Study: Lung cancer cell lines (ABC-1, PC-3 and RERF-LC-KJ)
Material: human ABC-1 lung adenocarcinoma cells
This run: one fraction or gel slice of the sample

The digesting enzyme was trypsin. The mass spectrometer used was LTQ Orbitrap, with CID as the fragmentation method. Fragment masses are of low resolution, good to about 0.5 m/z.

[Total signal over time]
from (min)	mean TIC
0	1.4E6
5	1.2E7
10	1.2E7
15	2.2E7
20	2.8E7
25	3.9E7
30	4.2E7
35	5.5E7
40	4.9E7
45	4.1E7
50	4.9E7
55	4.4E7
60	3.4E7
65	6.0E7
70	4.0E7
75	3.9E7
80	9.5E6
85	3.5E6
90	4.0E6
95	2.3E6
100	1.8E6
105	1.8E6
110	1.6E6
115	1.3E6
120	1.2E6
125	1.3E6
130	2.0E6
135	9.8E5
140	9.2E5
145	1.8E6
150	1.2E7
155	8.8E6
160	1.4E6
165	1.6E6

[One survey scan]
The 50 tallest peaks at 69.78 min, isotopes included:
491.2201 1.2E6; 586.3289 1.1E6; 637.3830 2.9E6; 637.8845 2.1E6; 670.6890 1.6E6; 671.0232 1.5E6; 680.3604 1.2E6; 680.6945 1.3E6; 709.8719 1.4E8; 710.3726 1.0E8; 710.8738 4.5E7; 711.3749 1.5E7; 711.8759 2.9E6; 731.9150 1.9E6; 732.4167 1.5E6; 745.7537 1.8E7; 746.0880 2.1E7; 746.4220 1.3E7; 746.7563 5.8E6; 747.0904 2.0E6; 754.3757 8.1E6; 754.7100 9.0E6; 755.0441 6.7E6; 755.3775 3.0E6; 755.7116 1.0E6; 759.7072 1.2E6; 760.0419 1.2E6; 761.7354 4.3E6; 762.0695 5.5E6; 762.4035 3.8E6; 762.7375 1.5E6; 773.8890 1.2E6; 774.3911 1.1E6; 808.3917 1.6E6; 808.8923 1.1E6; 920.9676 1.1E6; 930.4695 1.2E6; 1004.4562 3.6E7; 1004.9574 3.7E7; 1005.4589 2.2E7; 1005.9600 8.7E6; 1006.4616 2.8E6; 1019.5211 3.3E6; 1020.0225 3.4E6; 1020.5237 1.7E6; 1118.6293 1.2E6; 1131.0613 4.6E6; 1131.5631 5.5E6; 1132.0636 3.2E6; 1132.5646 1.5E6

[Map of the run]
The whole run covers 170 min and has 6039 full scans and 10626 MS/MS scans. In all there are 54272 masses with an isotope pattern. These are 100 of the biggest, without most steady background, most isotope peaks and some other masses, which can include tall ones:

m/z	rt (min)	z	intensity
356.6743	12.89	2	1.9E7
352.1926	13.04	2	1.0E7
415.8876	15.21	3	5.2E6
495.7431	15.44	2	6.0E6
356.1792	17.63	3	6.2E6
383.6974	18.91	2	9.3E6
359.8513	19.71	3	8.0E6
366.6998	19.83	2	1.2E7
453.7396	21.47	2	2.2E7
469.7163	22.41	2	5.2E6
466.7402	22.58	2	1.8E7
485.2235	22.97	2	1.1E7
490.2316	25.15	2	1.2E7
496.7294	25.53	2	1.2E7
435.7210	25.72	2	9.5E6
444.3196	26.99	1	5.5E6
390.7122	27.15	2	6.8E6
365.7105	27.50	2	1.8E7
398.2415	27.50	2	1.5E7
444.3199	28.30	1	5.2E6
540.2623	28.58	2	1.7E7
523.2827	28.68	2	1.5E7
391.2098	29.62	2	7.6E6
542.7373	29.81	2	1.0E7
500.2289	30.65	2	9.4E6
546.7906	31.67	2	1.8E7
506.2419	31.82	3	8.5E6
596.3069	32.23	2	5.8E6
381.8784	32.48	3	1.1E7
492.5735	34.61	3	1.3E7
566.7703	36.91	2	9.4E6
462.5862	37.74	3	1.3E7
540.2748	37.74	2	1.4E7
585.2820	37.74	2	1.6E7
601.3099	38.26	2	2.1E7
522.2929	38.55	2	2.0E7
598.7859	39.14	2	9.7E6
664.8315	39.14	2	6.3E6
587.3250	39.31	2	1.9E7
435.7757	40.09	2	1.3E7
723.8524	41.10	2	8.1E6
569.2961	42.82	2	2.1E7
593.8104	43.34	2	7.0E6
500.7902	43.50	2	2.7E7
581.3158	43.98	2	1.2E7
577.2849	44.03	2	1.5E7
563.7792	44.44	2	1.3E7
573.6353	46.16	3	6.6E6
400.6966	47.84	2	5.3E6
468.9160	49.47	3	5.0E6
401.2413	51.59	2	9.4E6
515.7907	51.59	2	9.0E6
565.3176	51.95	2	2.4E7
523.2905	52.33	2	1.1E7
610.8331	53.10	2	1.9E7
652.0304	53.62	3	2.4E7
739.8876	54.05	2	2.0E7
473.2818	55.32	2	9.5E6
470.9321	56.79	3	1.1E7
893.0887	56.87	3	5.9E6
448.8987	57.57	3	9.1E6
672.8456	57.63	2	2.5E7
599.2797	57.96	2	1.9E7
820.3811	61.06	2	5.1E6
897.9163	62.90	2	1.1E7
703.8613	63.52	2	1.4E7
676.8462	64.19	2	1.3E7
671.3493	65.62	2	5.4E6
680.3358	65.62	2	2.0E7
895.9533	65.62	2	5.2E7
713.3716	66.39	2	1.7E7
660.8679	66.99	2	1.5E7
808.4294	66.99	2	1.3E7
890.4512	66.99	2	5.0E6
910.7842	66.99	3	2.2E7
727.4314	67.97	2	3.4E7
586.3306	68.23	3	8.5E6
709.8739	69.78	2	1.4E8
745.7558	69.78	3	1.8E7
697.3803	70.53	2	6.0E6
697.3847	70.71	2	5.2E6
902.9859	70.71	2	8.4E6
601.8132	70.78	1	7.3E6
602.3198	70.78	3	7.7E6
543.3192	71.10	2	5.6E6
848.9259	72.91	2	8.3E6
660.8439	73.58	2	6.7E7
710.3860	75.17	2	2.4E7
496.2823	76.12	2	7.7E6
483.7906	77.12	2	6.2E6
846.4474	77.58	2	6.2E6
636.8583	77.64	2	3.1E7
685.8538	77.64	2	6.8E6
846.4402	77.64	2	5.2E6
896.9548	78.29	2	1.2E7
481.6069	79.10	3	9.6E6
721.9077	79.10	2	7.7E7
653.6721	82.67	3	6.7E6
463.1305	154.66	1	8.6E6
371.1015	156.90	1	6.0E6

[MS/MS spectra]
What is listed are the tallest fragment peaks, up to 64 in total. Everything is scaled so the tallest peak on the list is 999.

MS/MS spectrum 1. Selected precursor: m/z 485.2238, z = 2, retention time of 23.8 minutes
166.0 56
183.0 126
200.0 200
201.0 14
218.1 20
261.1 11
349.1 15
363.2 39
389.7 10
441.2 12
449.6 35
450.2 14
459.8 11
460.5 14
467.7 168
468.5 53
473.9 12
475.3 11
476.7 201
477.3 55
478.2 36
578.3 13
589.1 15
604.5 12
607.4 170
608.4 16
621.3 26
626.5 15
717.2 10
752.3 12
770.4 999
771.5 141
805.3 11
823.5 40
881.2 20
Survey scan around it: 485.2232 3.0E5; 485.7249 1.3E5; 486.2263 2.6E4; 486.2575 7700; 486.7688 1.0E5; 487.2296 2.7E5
Possible peptides:
  AQYEEMAK - 99%
Fragment annotation:
166.0 56 unknown
183.0 126 b2-17
200.0 200 b2
201.0 14 unknown
218.1 20 y2
261.1 11 unknown
349.1 15 unknown
363.2 39 b3
389.7 10 unknown
441.2 12 unknown
449.6 35 unknown
450.2 14 unknown
459.8 11 unknown
460.5 14 unknown
467.7 168 unknown
468.5 53 unknown
473.9 12 unknown
475.3 11 unknown
476.7 201 unknown
477.3 55 unknown
478.2 36 unknown
578.3 13 unknown
589.1 15 unknown
604.5 12 unknown
607.4 170 y5
608.4 16 y5+i
621.3 26 b5
626.5 15 unknown
717.2 10 unknown
752.3 12 unknown
770.4 999 y6
771.5 141 y6+i
805.3 11 unknown
823.5 40 b7
881.2 20 unknown

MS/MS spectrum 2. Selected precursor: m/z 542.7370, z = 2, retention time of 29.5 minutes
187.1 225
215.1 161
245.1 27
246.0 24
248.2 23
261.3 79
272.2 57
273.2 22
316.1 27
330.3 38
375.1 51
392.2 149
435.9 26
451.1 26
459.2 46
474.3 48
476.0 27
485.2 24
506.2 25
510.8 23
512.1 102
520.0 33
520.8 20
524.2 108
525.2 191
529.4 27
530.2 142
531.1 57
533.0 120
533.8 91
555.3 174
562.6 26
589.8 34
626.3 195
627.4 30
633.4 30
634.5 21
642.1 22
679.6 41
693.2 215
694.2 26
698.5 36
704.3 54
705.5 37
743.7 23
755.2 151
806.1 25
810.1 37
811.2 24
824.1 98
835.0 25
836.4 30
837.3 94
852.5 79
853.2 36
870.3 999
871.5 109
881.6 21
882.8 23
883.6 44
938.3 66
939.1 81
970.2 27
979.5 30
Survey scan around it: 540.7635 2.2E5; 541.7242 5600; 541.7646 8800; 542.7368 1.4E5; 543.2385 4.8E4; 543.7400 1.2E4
Possible peptides:
  DVDEAYMNK - 99%
Fragment annotation:
187.1 225 a2
215.1 161 b2
245.1 27 unknown
246.0 24 unknown
248.2 23 unknown
261.3 79 unknown
272.2 57 unknown
273.2 22 unknown
316.1 27 unknown
330.3 38 unknown
375.1 51 y3-17
392.2 149 y3
435.9 26 unknown
451.1 26 unknown
459.2 46 b4
474.3 48 unknown
476.0 27 unknown
485.2 24 y8^2
506.2 25 unknown
510.8 23 unknown
512.1 102 b5-18
520.0 33 unknown
520.8 20 unknown
524.2 108 unknown
525.2 191 unknown
529.4 27 unknown
530.2 142 b5
531.1 57 b5+i
533.0 120 unknown
533.8 91 precursor-18^2
555.3 174 y4
562.6 26 unknown
589.8 34 unknown
626.3 195 y5
627.4 30 y5+i
633.4 30 unknown
634.5 21 unknown
642.1 22 unknown
679.6 41 unknown
693.2 215 b6
694.2 26 b6+i
698.5 36 unknown
704.3 54 unknown
705.5 37 unknown
743.7 23 unknown
755.2 151 y6
806.1 25 unknown
810.1 37 unknown
811.2 24 unknown
824.1 98 unknown
835.0 25 unknown
836.4 30 unknown
837.3 94 unknown
852.5 79 unknown
853.2 36 unknown
870.3 999 y7
871.5 109 y7+i
881.6 21 unknown
882.8 23 unknown
883.6 44 unknown
938.3 66 b8
939.1 81 unknown
970.2 27 unknown
979.5 30 unknown

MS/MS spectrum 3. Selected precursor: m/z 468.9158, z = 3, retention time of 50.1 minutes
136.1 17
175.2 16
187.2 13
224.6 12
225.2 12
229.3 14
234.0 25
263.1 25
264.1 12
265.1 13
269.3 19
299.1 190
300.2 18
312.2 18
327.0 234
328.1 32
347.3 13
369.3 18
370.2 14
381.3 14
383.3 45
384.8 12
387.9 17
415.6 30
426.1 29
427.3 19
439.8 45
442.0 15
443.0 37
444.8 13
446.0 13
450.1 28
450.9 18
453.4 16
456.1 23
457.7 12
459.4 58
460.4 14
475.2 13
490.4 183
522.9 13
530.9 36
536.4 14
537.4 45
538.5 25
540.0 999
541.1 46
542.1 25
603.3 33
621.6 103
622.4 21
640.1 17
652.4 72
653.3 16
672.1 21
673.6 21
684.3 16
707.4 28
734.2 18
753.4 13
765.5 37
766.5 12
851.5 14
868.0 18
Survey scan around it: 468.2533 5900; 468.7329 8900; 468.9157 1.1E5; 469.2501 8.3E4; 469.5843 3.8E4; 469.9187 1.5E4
Possible peptides:
  YYVTIIDAPGHR - 99%
Fragment annotation:
136.1 17 unknown
175.2 16 unknown
187.2 13 unknown
224.6 12 unknown
225.2 12 unknown
229.3 14 unknown
234.0 25 unknown
263.1 25 unknown
264.1 12 unknown
265.1 13 unknown
269.3 19 unknown
299.1 190 a2
300.2 18 unknown
312.2 18 unknown
327.0 234 b2 or y6^2
328.1 32 unknown
347.3 13 unknown
369.3 18 unknown
370.2 14 unknown
381.3 14 unknown
383.3 45 y7^2
384.8 12 unknown
387.9 17 unknown
415.6 30 unknown
426.1 29 unknown
427.3 19 unknown
439.8 45 y8^2
442.0 15 unknown
443.0 37 unknown
444.8 13 unknown
446.0 13 unknown
450.1 28 unknown
450.9 18 unknown
453.4 16 unknown
456.1 23 unknown
457.7 12 unknown
459.4 58 unknown
460.4 14 unknown
475.2 13 unknown
490.4 183 y9^2
522.9 13 unknown
530.9 36 y10-18^2
536.4 14 unknown
537.4 45 y5
538.5 25 unknown
540.0 999 y10^2
541.1 46 unknown
542.1 25 unknown
603.3 33 unknown
621.6 103 y11^2
622.4 21 unknown
640.1 17 unknown
652.4 72 y6
653.3 16 y6+i
672.1 21 unknown
673.6 21 unknown
684.3 16 unknown
707.4 28 unknown
734.2 18 unknown
753.4 13 unknown
765.5 37 y7
766.5 12 y7+i
851.5 14 unknown
868.0 18 unknown

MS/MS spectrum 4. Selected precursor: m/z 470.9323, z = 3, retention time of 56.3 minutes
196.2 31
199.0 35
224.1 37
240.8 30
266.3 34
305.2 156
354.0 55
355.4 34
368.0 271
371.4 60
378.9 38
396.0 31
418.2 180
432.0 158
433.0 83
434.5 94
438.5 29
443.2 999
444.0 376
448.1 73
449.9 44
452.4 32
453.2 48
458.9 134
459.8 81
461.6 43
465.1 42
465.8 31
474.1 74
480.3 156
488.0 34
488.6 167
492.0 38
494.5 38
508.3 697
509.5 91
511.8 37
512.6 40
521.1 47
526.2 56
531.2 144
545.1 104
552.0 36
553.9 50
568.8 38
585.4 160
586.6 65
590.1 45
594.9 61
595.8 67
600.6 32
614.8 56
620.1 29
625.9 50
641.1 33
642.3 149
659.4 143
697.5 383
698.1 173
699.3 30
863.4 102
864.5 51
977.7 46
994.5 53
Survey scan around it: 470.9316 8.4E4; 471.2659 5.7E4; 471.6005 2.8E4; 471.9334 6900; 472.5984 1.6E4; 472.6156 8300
Possible peptides:
  QLFHPEQLITGK - 75%
  QIFHPEQLITGK - 25%
The sequence fits with Ile and with Leu.
Fragment annotation for the first candidate:
196.2 31 unknown
199.0 35 unknown
224.1 37 b2-18
240.8 30 unknown
266.3 34 unknown
305.2 156 y3
354.0 55 unknown
355.4 34 unknown
368.0 271 unknown
371.4 60 unknown
378.9 38 unknown
396.0 31 unknown
418.2 180 y4
432.0 158 b7-18^2
433.0 83 unknown
434.5 94 y8-18^2
438.5 29 unknown
443.2 999 y8^2
444.0 376 unknown
448.1 73 unknown
449.9 44 unknown
452.4 32 unknown
453.2 48 unknown
458.9 134 unknown
459.8 81 unknown
461.6 43 unknown
465.1 42 unknown
465.8 31 unknown
474.1 74 unknown
480.3 156 unknown
488.0 34 unknown
488.6 167 b8-18^2 or b8-17^2
492.0 38 unknown
494.5 38 unknown
508.3 697 b4-18
509.5 91 unknown
511.8 37 y9^2
512.6 40 unknown
521.1 47 unknown
526.2 56 b4
531.2 144 y5
545.1 104 b9-18^2
552.0 36 unknown
553.9 50 b9^2
568.8 38 unknown
585.4 160 y10^2
586.6 65 unknown
590.1 45 unknown
594.9 61 unknown
595.8 67 unknown
600.6 32 unknown
614.8 56 unknown
620.1 29 unknown
625.9 50 unknown
641.1 33 unknown
642.3 149 y11^2 or y6-17
659.4 143 y6
697.5 383 unknown
698.1 173 unknown
699.3 30 unknown
863.4 102 b7-17
864.5 51 b7-17+i
977.7 46 unknown
994.5 53 unknown

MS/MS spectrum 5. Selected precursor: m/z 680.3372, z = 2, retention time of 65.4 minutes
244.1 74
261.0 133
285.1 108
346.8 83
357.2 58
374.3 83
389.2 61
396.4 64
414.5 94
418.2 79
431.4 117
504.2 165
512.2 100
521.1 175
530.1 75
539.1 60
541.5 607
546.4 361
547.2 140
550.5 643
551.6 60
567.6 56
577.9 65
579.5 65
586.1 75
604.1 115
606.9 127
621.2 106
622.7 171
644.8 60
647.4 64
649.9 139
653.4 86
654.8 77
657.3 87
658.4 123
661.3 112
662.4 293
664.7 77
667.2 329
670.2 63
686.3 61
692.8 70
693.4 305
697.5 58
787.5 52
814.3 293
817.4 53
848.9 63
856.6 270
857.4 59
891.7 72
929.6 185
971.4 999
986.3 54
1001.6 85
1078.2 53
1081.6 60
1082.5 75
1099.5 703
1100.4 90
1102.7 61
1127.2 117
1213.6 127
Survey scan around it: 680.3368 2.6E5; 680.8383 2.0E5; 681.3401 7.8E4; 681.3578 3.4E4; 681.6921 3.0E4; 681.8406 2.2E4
Possible peptides:
  FLQDYFDGNLK - 99%
Fragment annotation:
244.1 74 unknown
261.0 133 b2
285.1 108 unknown
346.8 83 unknown
357.2 58 y3-17
374.3 83 y3
389.2 61 b3
396.4 64 unknown
414.5 94 unknown
418.2 79 unknown
431.4 117 y4
504.2 165 b4
512.2 100 unknown
521.1 175 unknown
530.1 75 unknown
539.1 60 unknown
541.5 607 y9-18^2
546.4 361 y5
547.2 140 y5+i
550.5 643 y9^2
551.6 60 unknown
567.6 56 unknown
577.9 65 unknown
579.5 65 unknown
586.1 75 unknown
604.1 115 unknown
606.9 127 y10^2
621.2 106 unknown
622.7 171 unknown
644.8 60 unknown
647.4 64 unknown
649.9 139 unknown
653.4 86 unknown
654.8 77 unknown
657.3 87 unknown
658.4 123 unknown
661.3 112 unknown
662.4 293 unknown
664.7 77 unknown
667.2 329 b5
670.2 63 unknown
686.3 61 unknown
692.8 70 unknown
693.4 305 y6
697.5 58 unknown
787.5 52 unknown
814.3 293 b6
817.4 53 unknown
848.9 63 unknown
856.6 270 y7
857.4 59 y7+i
891.7 72 unknown
929.6 185 b7
971.4 999 y8
986.3 54 b8
1001.6 85 unknown
1078.2 53 unknown
1081.6 60 y9-18
1082.5 75 unknown
1099.5 703 y9
1100.4 90 unknown
1102.7 61 unknown
1127.2 117 unknown
1213.6 127 b10

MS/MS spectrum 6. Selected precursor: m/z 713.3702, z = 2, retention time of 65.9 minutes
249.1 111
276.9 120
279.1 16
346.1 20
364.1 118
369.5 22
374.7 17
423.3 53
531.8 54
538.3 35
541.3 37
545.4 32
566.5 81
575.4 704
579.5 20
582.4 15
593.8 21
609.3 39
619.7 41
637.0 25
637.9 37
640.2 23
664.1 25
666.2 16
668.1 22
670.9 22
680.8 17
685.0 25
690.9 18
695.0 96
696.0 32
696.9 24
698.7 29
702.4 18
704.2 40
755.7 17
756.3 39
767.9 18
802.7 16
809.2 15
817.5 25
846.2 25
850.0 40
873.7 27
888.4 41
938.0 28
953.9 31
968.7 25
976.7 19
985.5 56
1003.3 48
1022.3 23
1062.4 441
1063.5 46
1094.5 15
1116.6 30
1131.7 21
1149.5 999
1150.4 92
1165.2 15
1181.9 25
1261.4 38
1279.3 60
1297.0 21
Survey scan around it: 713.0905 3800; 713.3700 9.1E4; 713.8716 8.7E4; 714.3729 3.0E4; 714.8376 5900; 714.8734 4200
Possible peptides:
  YISPDQLADLYK - 99%
Fragment annotation:
249.1 111 a2
276.9 120 b2
279.1 16 unknown
346.1 20 b3-18
364.1 118 b3
369.5 22 unknown
374.7 17 unknown
423.3 53 y3
531.8 54 y9^2
538.3 35 y4
541.3 37 unknown
545.4 32 unknown
566.5 81 y10-18^2
575.4 704 y10^2
579.5 20 unknown
582.4 15 unknown
593.8 21 unknown
609.3 39 y5
619.7 41 unknown
637.0 25 unknown
637.9 37 unknown
640.2 23 unknown
664.1 25 unknown
666.2 16 unknown
668.1 22 unknown
670.9 22 unknown
680.8 17 unknown
685.0 25 unknown
690.9 18 unknown
695.0 96 unknown
696.0 32 unknown
696.9 24 unknown
698.7 29 unknown
702.4 18 unknown
704.2 40 unknown
755.7 17 unknown
756.3 39 unknown
767.9 18 unknown
802.7 16 unknown
809.2 15 unknown
817.5 25 b7
846.2 25 unknown
850.0 40 unknown
873.7 27 unknown
888.4 41 b8
938.0 28 unknown
953.9 31 unknown
968.7 25 unknown
976.7 19 unknown
985.5 56 b9-18
1003.3 48 b9
1022.3 23 unknown
1062.4 441 y9
1063.5 46 y9+i
1094.5 15 unknown
1116.6 30 b10
1131.7 21 unknown
1149.5 999 y10
1150.4 92 y10+i
1165.2 15 unknown
1181.9 25 unknown
1261.4 38 b11-18
1279.3 60 unknown
1297.0 21 unknown

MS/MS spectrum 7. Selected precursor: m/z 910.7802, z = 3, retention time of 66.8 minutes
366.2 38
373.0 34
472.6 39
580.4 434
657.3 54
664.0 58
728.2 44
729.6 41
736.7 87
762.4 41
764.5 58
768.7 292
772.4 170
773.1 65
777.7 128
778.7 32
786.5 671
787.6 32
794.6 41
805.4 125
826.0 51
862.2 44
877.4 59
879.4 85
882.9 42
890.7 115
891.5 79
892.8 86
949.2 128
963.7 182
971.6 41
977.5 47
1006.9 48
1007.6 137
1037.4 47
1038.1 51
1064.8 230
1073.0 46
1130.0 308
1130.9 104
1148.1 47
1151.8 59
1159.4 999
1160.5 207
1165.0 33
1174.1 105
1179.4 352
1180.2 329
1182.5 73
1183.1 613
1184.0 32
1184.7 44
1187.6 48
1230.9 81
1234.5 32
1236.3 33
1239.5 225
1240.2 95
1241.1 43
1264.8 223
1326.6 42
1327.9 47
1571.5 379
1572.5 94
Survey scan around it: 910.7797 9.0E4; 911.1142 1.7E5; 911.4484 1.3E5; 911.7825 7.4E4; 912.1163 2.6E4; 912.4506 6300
Possible peptides:
  TTGIVMDSGDGVTHTVPIYEGYALPH - 99%
Fragment annotation:
366.2 38 y3
373.0 34 b4
472.6 39 unknown
580.4 434 y10^2
657.3 54 y6
664.0 58 unknown
728.2 44 unknown
729.6 41 unknown
736.7 87 b15^2
762.4 41 unknown
764.5 58 unknown
768.7 292 unknown
772.4 170 unknown
773.1 65 unknown
777.7 128 b16-18^2 or b16-17^2
778.7 32 unknown
786.5 671 unknown
787.6 32 unknown
794.6 41 unknown
805.4 125 b8
826.0 51 unknown
862.2 44 b9
877.4 59 y16^2
879.4 85 unknown
882.9 42 unknown
890.7 115 unknown
891.5 79 unknown
892.8 86 unknown
949.2 128 y8
963.7 182 y18^2 or b19-18^2
971.6 41 unknown
977.5 47 unknown
1006.9 48 y19^2
1007.6 137 unknown
1037.4 47 b20^2
1038.1 51 unknown
1064.8 230 y20^2
1073.0 46 unknown
1130.0 308 y21^2
1130.9 104 unknown
1148.1 47 unknown
1151.8 59 unknown
1159.4 999 y10
1160.5 207 y10+i
1165.0 33 unknown
1174.1 105 b23-18^2
1179.4 352 y22^2
1180.2 329 unknown
1182.5 73 unknown
1183.1 613 b23^2
1184.0 32 unknown
1184.7 44 unknown
1187.6 48 unknown
1230.9 81 b24-18^2 or b24-17^2
1234.5 32 b13
1236.3 33 y23^2
1239.5 225 b24^2
1240.2 95 unknown
1241.1 43 unknown
1264.8 223 y24^2
1326.6 42 unknown
1327.9 47 unknown
1571.5 379 b16
1572.5 94 b16+i

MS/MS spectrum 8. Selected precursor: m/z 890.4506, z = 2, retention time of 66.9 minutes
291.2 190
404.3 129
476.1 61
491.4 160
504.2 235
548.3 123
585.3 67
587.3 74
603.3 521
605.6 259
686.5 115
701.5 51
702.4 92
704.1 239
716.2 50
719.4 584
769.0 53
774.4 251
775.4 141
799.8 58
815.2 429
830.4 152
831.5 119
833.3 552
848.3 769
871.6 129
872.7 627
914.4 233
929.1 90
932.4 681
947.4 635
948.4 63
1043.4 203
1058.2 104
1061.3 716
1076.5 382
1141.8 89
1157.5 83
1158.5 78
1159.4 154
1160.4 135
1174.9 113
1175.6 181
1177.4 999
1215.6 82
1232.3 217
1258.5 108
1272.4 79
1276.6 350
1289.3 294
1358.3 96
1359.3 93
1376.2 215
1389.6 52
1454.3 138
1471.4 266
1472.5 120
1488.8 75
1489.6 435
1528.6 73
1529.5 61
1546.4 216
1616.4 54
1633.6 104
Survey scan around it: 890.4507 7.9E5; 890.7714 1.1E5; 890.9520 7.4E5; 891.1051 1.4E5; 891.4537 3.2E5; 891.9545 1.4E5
Possible peptides:
  GADFLVTEVENGGSLGSK - 99%
Fragment annotation:
291.2 190 y3
404.3 129 y4
476.1 61 a5
491.4 160 y5
504.2 235 b5
548.3 123 y6
585.3 67 b6-18
587.3 74 y7-18
603.3 521 b6
605.6 259 unknown
686.5 115 b7-18 or y14-18^2
701.5 51 unknown
702.4 92 unknown
704.1 239 b7
716.2 50 unknown
719.4 584 y8
769.0 53 y15^2
774.4 251 unknown
775.4 141 unknown
799.8 58 unknown
815.2 429 b8-18
830.4 152 unknown
831.5 119 unknown
833.3 552 b8
848.3 769 y9
871.6 129 unknown
872.7 627 unknown
914.4 233 b9-18
929.1 90 unknown
932.4 681 b9
947.4 635 y10
948.4 63 y10+i
1043.4 203 b10-18
1058.2 104 unknown
1061.3 716 b10
1076.5 382 y11
1141.8 89 unknown
1157.5 83 b11-18
1158.5 78 unknown
1159.4 154 y12-18
1160.4 135 y12-18+i
1174.9 113 unknown
1175.6 181 b11
1177.4 999 y12
1215.6 82 b12-17
1232.3 217 b12
1258.5 108 y13-18
1272.4 79 b13-17
1276.6 350 y13
1289.3 294 b13
1358.3 96 unknown
1359.3 93 unknown
1376.2 215 unknown
1389.6 52 y14
1454.3 138 unknown
1471.4 266 unknown
1472.5 120 unknown
1488.8 75 unknown
1489.6 435 b15
1528.6 73 b16-18
1529.5 61 unknown
1546.4 216 unknown
1616.4 54 unknown
1633.6 104 b17

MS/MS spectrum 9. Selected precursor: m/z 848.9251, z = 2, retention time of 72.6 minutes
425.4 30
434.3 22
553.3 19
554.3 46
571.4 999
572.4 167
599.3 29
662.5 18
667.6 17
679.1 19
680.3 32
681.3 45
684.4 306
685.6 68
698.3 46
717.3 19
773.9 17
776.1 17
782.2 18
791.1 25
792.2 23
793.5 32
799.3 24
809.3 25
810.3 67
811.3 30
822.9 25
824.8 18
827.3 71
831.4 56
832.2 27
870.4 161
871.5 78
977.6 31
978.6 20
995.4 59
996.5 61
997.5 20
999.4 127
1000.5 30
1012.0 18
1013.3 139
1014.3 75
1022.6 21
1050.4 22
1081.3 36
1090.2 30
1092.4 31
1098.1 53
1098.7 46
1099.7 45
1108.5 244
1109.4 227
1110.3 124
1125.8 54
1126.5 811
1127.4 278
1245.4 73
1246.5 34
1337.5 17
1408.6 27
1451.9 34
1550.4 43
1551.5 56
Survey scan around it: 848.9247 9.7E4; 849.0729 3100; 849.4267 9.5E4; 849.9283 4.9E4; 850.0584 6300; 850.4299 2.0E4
Possible peptides:
  NSSYFVEWIPNNVK - 99%
Fragment annotation:
425.4 30 unknown
434.3 22 b4-18
553.3 19 y5-18
554.3 46 y5-17
571.4 999 y5
572.4 167 y5+i
599.3 29 b5
662.5 18 unknown
667.6 17 unknown
679.1 19 unknown
680.3 32 b6-18
681.3 45 b6-17
684.4 306 y6
685.6 68 y6+i
698.3 46 b6
717.3 19 unknown
773.9 17 unknown
776.1 17 unknown
782.2 18 unknown
791.1 25 unknown
792.2 23 unknown
793.5 32 unknown
799.3 24 a7
809.3 25 b7-18
810.3 67 b7-17
811.3 30 b7-17+i
822.9 25 unknown
824.8 18 unknown
827.3 71 b7
831.4 56 unknown
832.2 27 unknown
870.4 161 y7
871.5 78 y7+i
977.6 31 unknown
978.6 20 unknown
995.4 59 b8-18
996.5 61 b8-17
997.5 20 b8-17+i
999.4 127 y8
1000.5 30 y8+i
1012.0 18 unknown
1013.3 139 b8
1014.3 75 b8+i
1022.6 21 unknown
1050.4 22 unknown
1081.3 36 unknown
1090.2 30 unknown
1092.4 31 unknown
1098.1 53 unknown
1098.7 46 unknown
1099.7 45 unknown
1108.5 244 b9-18
1109.4 227 unknown
1110.3 124 unknown
1125.8 54 unknown
1126.5 811 b9
1127.4 278 b9+i
1245.4 73 unknown
1246.5 34 unknown
1337.5 17 b11
1408.6 27 y11
1451.9 34 unknown
1550.4 43 unknown
1551.5 56 unknown

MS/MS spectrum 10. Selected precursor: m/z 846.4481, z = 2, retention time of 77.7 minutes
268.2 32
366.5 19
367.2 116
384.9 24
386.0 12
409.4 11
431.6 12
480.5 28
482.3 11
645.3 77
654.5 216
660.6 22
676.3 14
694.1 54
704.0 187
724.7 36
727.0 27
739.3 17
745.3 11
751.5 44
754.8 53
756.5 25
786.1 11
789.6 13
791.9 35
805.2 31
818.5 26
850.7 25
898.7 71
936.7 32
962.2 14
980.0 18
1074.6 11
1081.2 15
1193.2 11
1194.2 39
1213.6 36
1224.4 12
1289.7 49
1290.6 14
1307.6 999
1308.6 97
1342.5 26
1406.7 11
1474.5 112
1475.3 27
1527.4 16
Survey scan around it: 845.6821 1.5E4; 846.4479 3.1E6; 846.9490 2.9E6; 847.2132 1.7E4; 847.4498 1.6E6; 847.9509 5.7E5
Possible peptides:
  ALTVPELTQQMFDAK - 99%
Fragment annotation:
268.2 32 b3-18
366.5 19 unknown
367.2 116 b4-18
384.9 24 unknown
386.0 12 unknown
409.4 11 unknown
431.6 12 unknown
480.5 28 y4
482.3 11 unknown
645.3 77 unknown
654.5 216 y11^2
660.6 22 unknown
676.3 14 unknown
694.1 54 unknown
704.0 187 y12^2
724.7 36 b7
727.0 27 unknown
739.3 17 unknown
745.3 11 unknown
751.5 44 unknown
754.8 53 y13^2
756.5 25 unknown
786.1 11 unknown
789.6 13 unknown
791.9 35 unknown
805.2 31 unknown
818.5 26 unknown
850.7 25 unknown
898.7 71 unknown
936.7 32 b9-17
962.2 14 unknown
980.0 18 unknown
1074.6 11 unknown
1081.2 15 unknown
1193.2 11 unknown
1194.2 39 unknown
1213.6 36 unknown
1224.4 12 unknown
1289.7 49 y11-18
1290.6 14 y11-18+i
1307.6 999 y11
1308.6 97 y11+i
1342.5 26 unknown
1406.7 11 unknown
1474.5 112 b13
1475.3 27 unknown
1527.4 16 unknown

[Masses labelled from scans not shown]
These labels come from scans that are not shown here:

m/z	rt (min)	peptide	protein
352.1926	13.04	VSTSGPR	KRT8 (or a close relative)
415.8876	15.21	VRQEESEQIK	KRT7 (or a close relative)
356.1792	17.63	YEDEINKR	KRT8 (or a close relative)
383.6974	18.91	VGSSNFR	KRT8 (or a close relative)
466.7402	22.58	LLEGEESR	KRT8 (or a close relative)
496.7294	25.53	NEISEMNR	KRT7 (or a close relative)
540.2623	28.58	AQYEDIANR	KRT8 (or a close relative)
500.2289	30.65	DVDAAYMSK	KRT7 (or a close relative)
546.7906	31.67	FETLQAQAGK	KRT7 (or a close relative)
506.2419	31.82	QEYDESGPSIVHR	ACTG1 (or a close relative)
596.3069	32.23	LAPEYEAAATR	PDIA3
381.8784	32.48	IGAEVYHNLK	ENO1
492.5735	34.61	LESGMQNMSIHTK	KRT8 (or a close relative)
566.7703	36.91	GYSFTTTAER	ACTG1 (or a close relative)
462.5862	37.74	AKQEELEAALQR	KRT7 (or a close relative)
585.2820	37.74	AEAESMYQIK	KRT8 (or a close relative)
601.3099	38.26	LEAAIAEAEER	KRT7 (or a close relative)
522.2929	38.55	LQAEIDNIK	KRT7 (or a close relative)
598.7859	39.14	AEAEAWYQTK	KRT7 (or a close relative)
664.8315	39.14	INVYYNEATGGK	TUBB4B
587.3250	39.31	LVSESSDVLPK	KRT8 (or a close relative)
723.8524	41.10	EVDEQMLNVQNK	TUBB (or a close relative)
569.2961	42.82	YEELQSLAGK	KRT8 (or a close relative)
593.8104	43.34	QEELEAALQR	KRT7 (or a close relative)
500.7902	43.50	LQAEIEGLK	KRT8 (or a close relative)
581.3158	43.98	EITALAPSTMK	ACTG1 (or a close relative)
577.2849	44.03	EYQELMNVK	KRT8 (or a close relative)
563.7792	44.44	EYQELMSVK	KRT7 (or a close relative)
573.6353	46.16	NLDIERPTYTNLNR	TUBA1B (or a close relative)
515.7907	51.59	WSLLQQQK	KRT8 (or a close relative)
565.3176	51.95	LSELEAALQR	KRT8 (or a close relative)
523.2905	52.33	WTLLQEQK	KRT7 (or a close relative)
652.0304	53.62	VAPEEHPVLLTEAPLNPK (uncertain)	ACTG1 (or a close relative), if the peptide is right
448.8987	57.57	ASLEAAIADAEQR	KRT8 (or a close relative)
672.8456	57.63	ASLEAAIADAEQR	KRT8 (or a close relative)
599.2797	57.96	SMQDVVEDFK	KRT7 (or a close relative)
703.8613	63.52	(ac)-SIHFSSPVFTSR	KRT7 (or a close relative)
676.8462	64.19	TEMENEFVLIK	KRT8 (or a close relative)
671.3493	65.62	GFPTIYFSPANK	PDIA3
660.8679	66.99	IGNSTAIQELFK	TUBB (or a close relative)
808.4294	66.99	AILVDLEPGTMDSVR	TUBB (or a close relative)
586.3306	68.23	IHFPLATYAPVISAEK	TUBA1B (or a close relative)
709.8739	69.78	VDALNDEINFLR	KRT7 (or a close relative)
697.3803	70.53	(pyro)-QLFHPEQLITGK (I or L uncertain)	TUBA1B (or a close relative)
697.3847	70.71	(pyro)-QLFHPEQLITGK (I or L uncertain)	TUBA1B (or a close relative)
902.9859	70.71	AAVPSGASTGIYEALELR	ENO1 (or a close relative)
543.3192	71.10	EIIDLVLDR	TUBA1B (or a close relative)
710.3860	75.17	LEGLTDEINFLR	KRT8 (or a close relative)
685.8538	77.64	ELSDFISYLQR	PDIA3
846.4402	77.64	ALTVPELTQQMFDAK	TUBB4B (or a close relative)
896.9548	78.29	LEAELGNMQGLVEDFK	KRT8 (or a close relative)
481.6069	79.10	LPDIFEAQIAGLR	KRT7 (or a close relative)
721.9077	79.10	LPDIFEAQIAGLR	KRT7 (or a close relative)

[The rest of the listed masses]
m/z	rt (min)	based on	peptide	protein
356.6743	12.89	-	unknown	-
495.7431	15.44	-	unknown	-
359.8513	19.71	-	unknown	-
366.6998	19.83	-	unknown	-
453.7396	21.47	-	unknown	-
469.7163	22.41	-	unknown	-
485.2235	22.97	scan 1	AQYEEMAK	KRT7 (or a close relative)
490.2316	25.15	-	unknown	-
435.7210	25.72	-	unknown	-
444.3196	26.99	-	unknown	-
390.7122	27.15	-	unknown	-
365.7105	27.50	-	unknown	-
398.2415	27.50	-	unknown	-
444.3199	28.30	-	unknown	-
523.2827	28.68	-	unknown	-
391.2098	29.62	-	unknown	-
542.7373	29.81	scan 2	DVDEAYMNK	KRT8 (or a close relative)
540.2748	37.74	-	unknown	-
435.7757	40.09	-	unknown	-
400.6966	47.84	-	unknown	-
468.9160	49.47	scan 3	YYVTIIDAPGHR	EEF1A1 (or a close relative)
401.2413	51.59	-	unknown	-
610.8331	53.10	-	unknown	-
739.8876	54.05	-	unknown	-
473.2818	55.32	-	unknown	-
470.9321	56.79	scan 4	QLFHPEQLITGK (I or L uncertain)	TUBA1B (or a close relative)
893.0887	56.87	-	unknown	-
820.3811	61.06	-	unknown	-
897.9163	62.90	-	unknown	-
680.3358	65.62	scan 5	FLQDYFDGNLK	PDIA3
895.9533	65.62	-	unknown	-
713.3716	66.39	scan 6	YISPDQLADLYK	ENO1
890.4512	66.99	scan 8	GADFLVTEVENGGSLGSK	PKM
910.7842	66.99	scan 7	TTGIVMDSGDGVTHTVPIYEGYALPH	ACTG1 (or a close relative)
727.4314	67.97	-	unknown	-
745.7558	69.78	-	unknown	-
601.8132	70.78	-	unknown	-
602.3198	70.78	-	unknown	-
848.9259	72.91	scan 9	NSSYFVEWIPNNVK	TUBB (or a close relative)
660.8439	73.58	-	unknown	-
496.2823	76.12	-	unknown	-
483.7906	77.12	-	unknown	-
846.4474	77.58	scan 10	ALTVPELTQQMFDAK	TUBB4B (or a close relative)
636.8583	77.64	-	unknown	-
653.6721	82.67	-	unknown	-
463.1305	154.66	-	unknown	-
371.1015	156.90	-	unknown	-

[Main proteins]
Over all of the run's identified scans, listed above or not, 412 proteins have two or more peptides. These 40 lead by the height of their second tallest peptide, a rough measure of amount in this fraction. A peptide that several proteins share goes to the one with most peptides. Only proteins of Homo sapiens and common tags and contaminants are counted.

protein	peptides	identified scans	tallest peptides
Keratin, type II cytoskeletal 8 (KRT8, P05787)	52	219	2.7E7 2.7E7 2.5E7
Keratin, type II cytoskeletal 7 (KRT7, P08729)	33	179	1.4E8 2.3E7 2.1E7
Actin, cytoplasmic 2 (ACTG1, P63261) (or a close relative)	24	92	2.4E7 2.3E7 2.2E7
Tubulin beta chain (TUBB, P07437)	31	121	1.5E7 1.3E7 8.3E6
Tubulin alpha-1B chain (TUBA1B, P68363) (or a close relative)	24	68	3.6E7 1.1E7 8.5E6
Alpha-enolase (ENO1, P06733)	22	67	1.7E7 1.1E7 8.4E6
Elongation factor 1-alpha 1 (EEF1A1, P68104) (or a close relative)	21	45	8.8E6 7.2E6 5.0E6
Protein disulfide-isomerase A3 (PDIA3, P30101)	25	66	2.0E7 6.8E6 5.8E6
Trypsin (P00761, Sus scrofa), a common contaminant	6	14	8.2E6 6.5E6 1.4E6
Tubulin beta-4B chain (TUBB4B, P68371)	5	22	6.3E6 6.2E6 2.6E6
Keratin, type I cytoskeletal 18 (KRT18, P05783)	23	42	8.1E6 4.9E6 4.6E6
Protein disulfide-isomerase (P4HB, P07237)	28	58	3.9E6 3.5E6 3.4E6
60 kDa heat shock protein, mitochondrial (HSPD1, P10809)	29	55	5.4E6 3.3E6 2.3E6
Nicotinamide phosphoribosyltransferase (NAMPT, P43490)	24	43	3.6E6 2.9E6 2.4E6
Calreticulin (CALR, P27797)	23	39	2.8E6 2.6E6 2.6E6
Albumin (ALB, P02769, Bos taurus), a common contaminant	21	27	3.7E6 2.2E6 1.9E6
Pyruvate kinase PKM (PKM, P14618)	28	40	5.0E6 1.9E6 1.8E6
Keratin, type I cytoskeletal 19 (KRT19, P08727)	24	33	2.2E6 1.8E6 1.5E6
Retinaldehyde dehydrogenase 3 (ALDH1A3, P47895)	20	23	2.2E6 1.7E6 6.3E5
Keratin, type II cytoskeletal 4 (KRT4, P19013), a common contaminant	24	29	2.8E6 1.6E6 9.6E5
Polypyrimidine tract-binding protein 1 (PTBP1, P26599)	17	25	2.2E6 1.5E6 1.2E6
Heterogeneous nuclear ribonucleoprotein K (HNRNPK, P61978)	20	26	1.6E6 1.3E6 1.2E6
Phosphoglycerate kinase 1 (PGK1, P00558)	15	17	1.4E6 1.3E6 1.1E6
Heterogeneous nuclear ribonucleoprotein H (HNRNPH1, P31943)	10	15	2.6E6 1.2E6 9.1E5
SERPINE1 mRNA-binding protein 1 (SERBP1, Q8NC51)	22	28	1.2E6 1.1E6 1.1E6
ATP synthase F(1) complex subunit alpha, mitochondrial (ATP5F1A, P25705)	18	20	1.6E6 1.0E6 9.2E5
Annexin A11 (ANXA11, P50995)	11	18	1.1E6 1.0E6 8.5E5
Serpin H1 (SERPINH1, P50454)	15	19	1.1E6 9.8E5 8.1E5
Nucleosome assembly protein 1-like 1 (NAP1L1, P55209)	9	9	1.0E6 9.5E5 4.5E5
ERO1-like protein alpha (ERO1A, Q96HE7)	11	13	9.1E5 8.7E5 8.4E5
Alpha-2-HS-glycoprotein (AHSG, P12763, Bos taurus), a common contaminant	6	9	1.4E6 7.9E5 6.1E5
T-complex protein 1 subunit beta (CCT2, P78371)	17	21	7.4E5 6.8E5 5.0E5
RNA-splicing ligase RtcB homolog (RTCB, Q9Y3I0)	15	18	9.6E5 6.8E5 5.6E5
Alpha-1-antiproteinase (SERPINA1, P34955, Bos taurus), a common contaminant	16	17	8.8E5 6.8E5 5.4E5
Glutamate dehydrogenase 1, mitochondrial (GLUD1, P00367)	18	19	1.5E6 6.4E5 4.3E5
T-complex protein 1 subunit eta (CCT7, Q99832)	11	14	9.2E5 6.3E5 4.2E5
Drebrin-like protein (DBNL, Q9UJU6)	17	22	8.0E5 6.2E5 6.1E5
Prelamin-A/C (LMNA, P02545)	26	31	8.0E5 6.0E5 5.7E5
Eukaryotic translation initiation factor 5 (EIF5, P55010)	11	12	1.1E6 5.8E5 2.9E5
Ornithine aminotransferase, mitochondrial (OAT, P04181)	9	9	2.1E6 5.8E5 3.7E5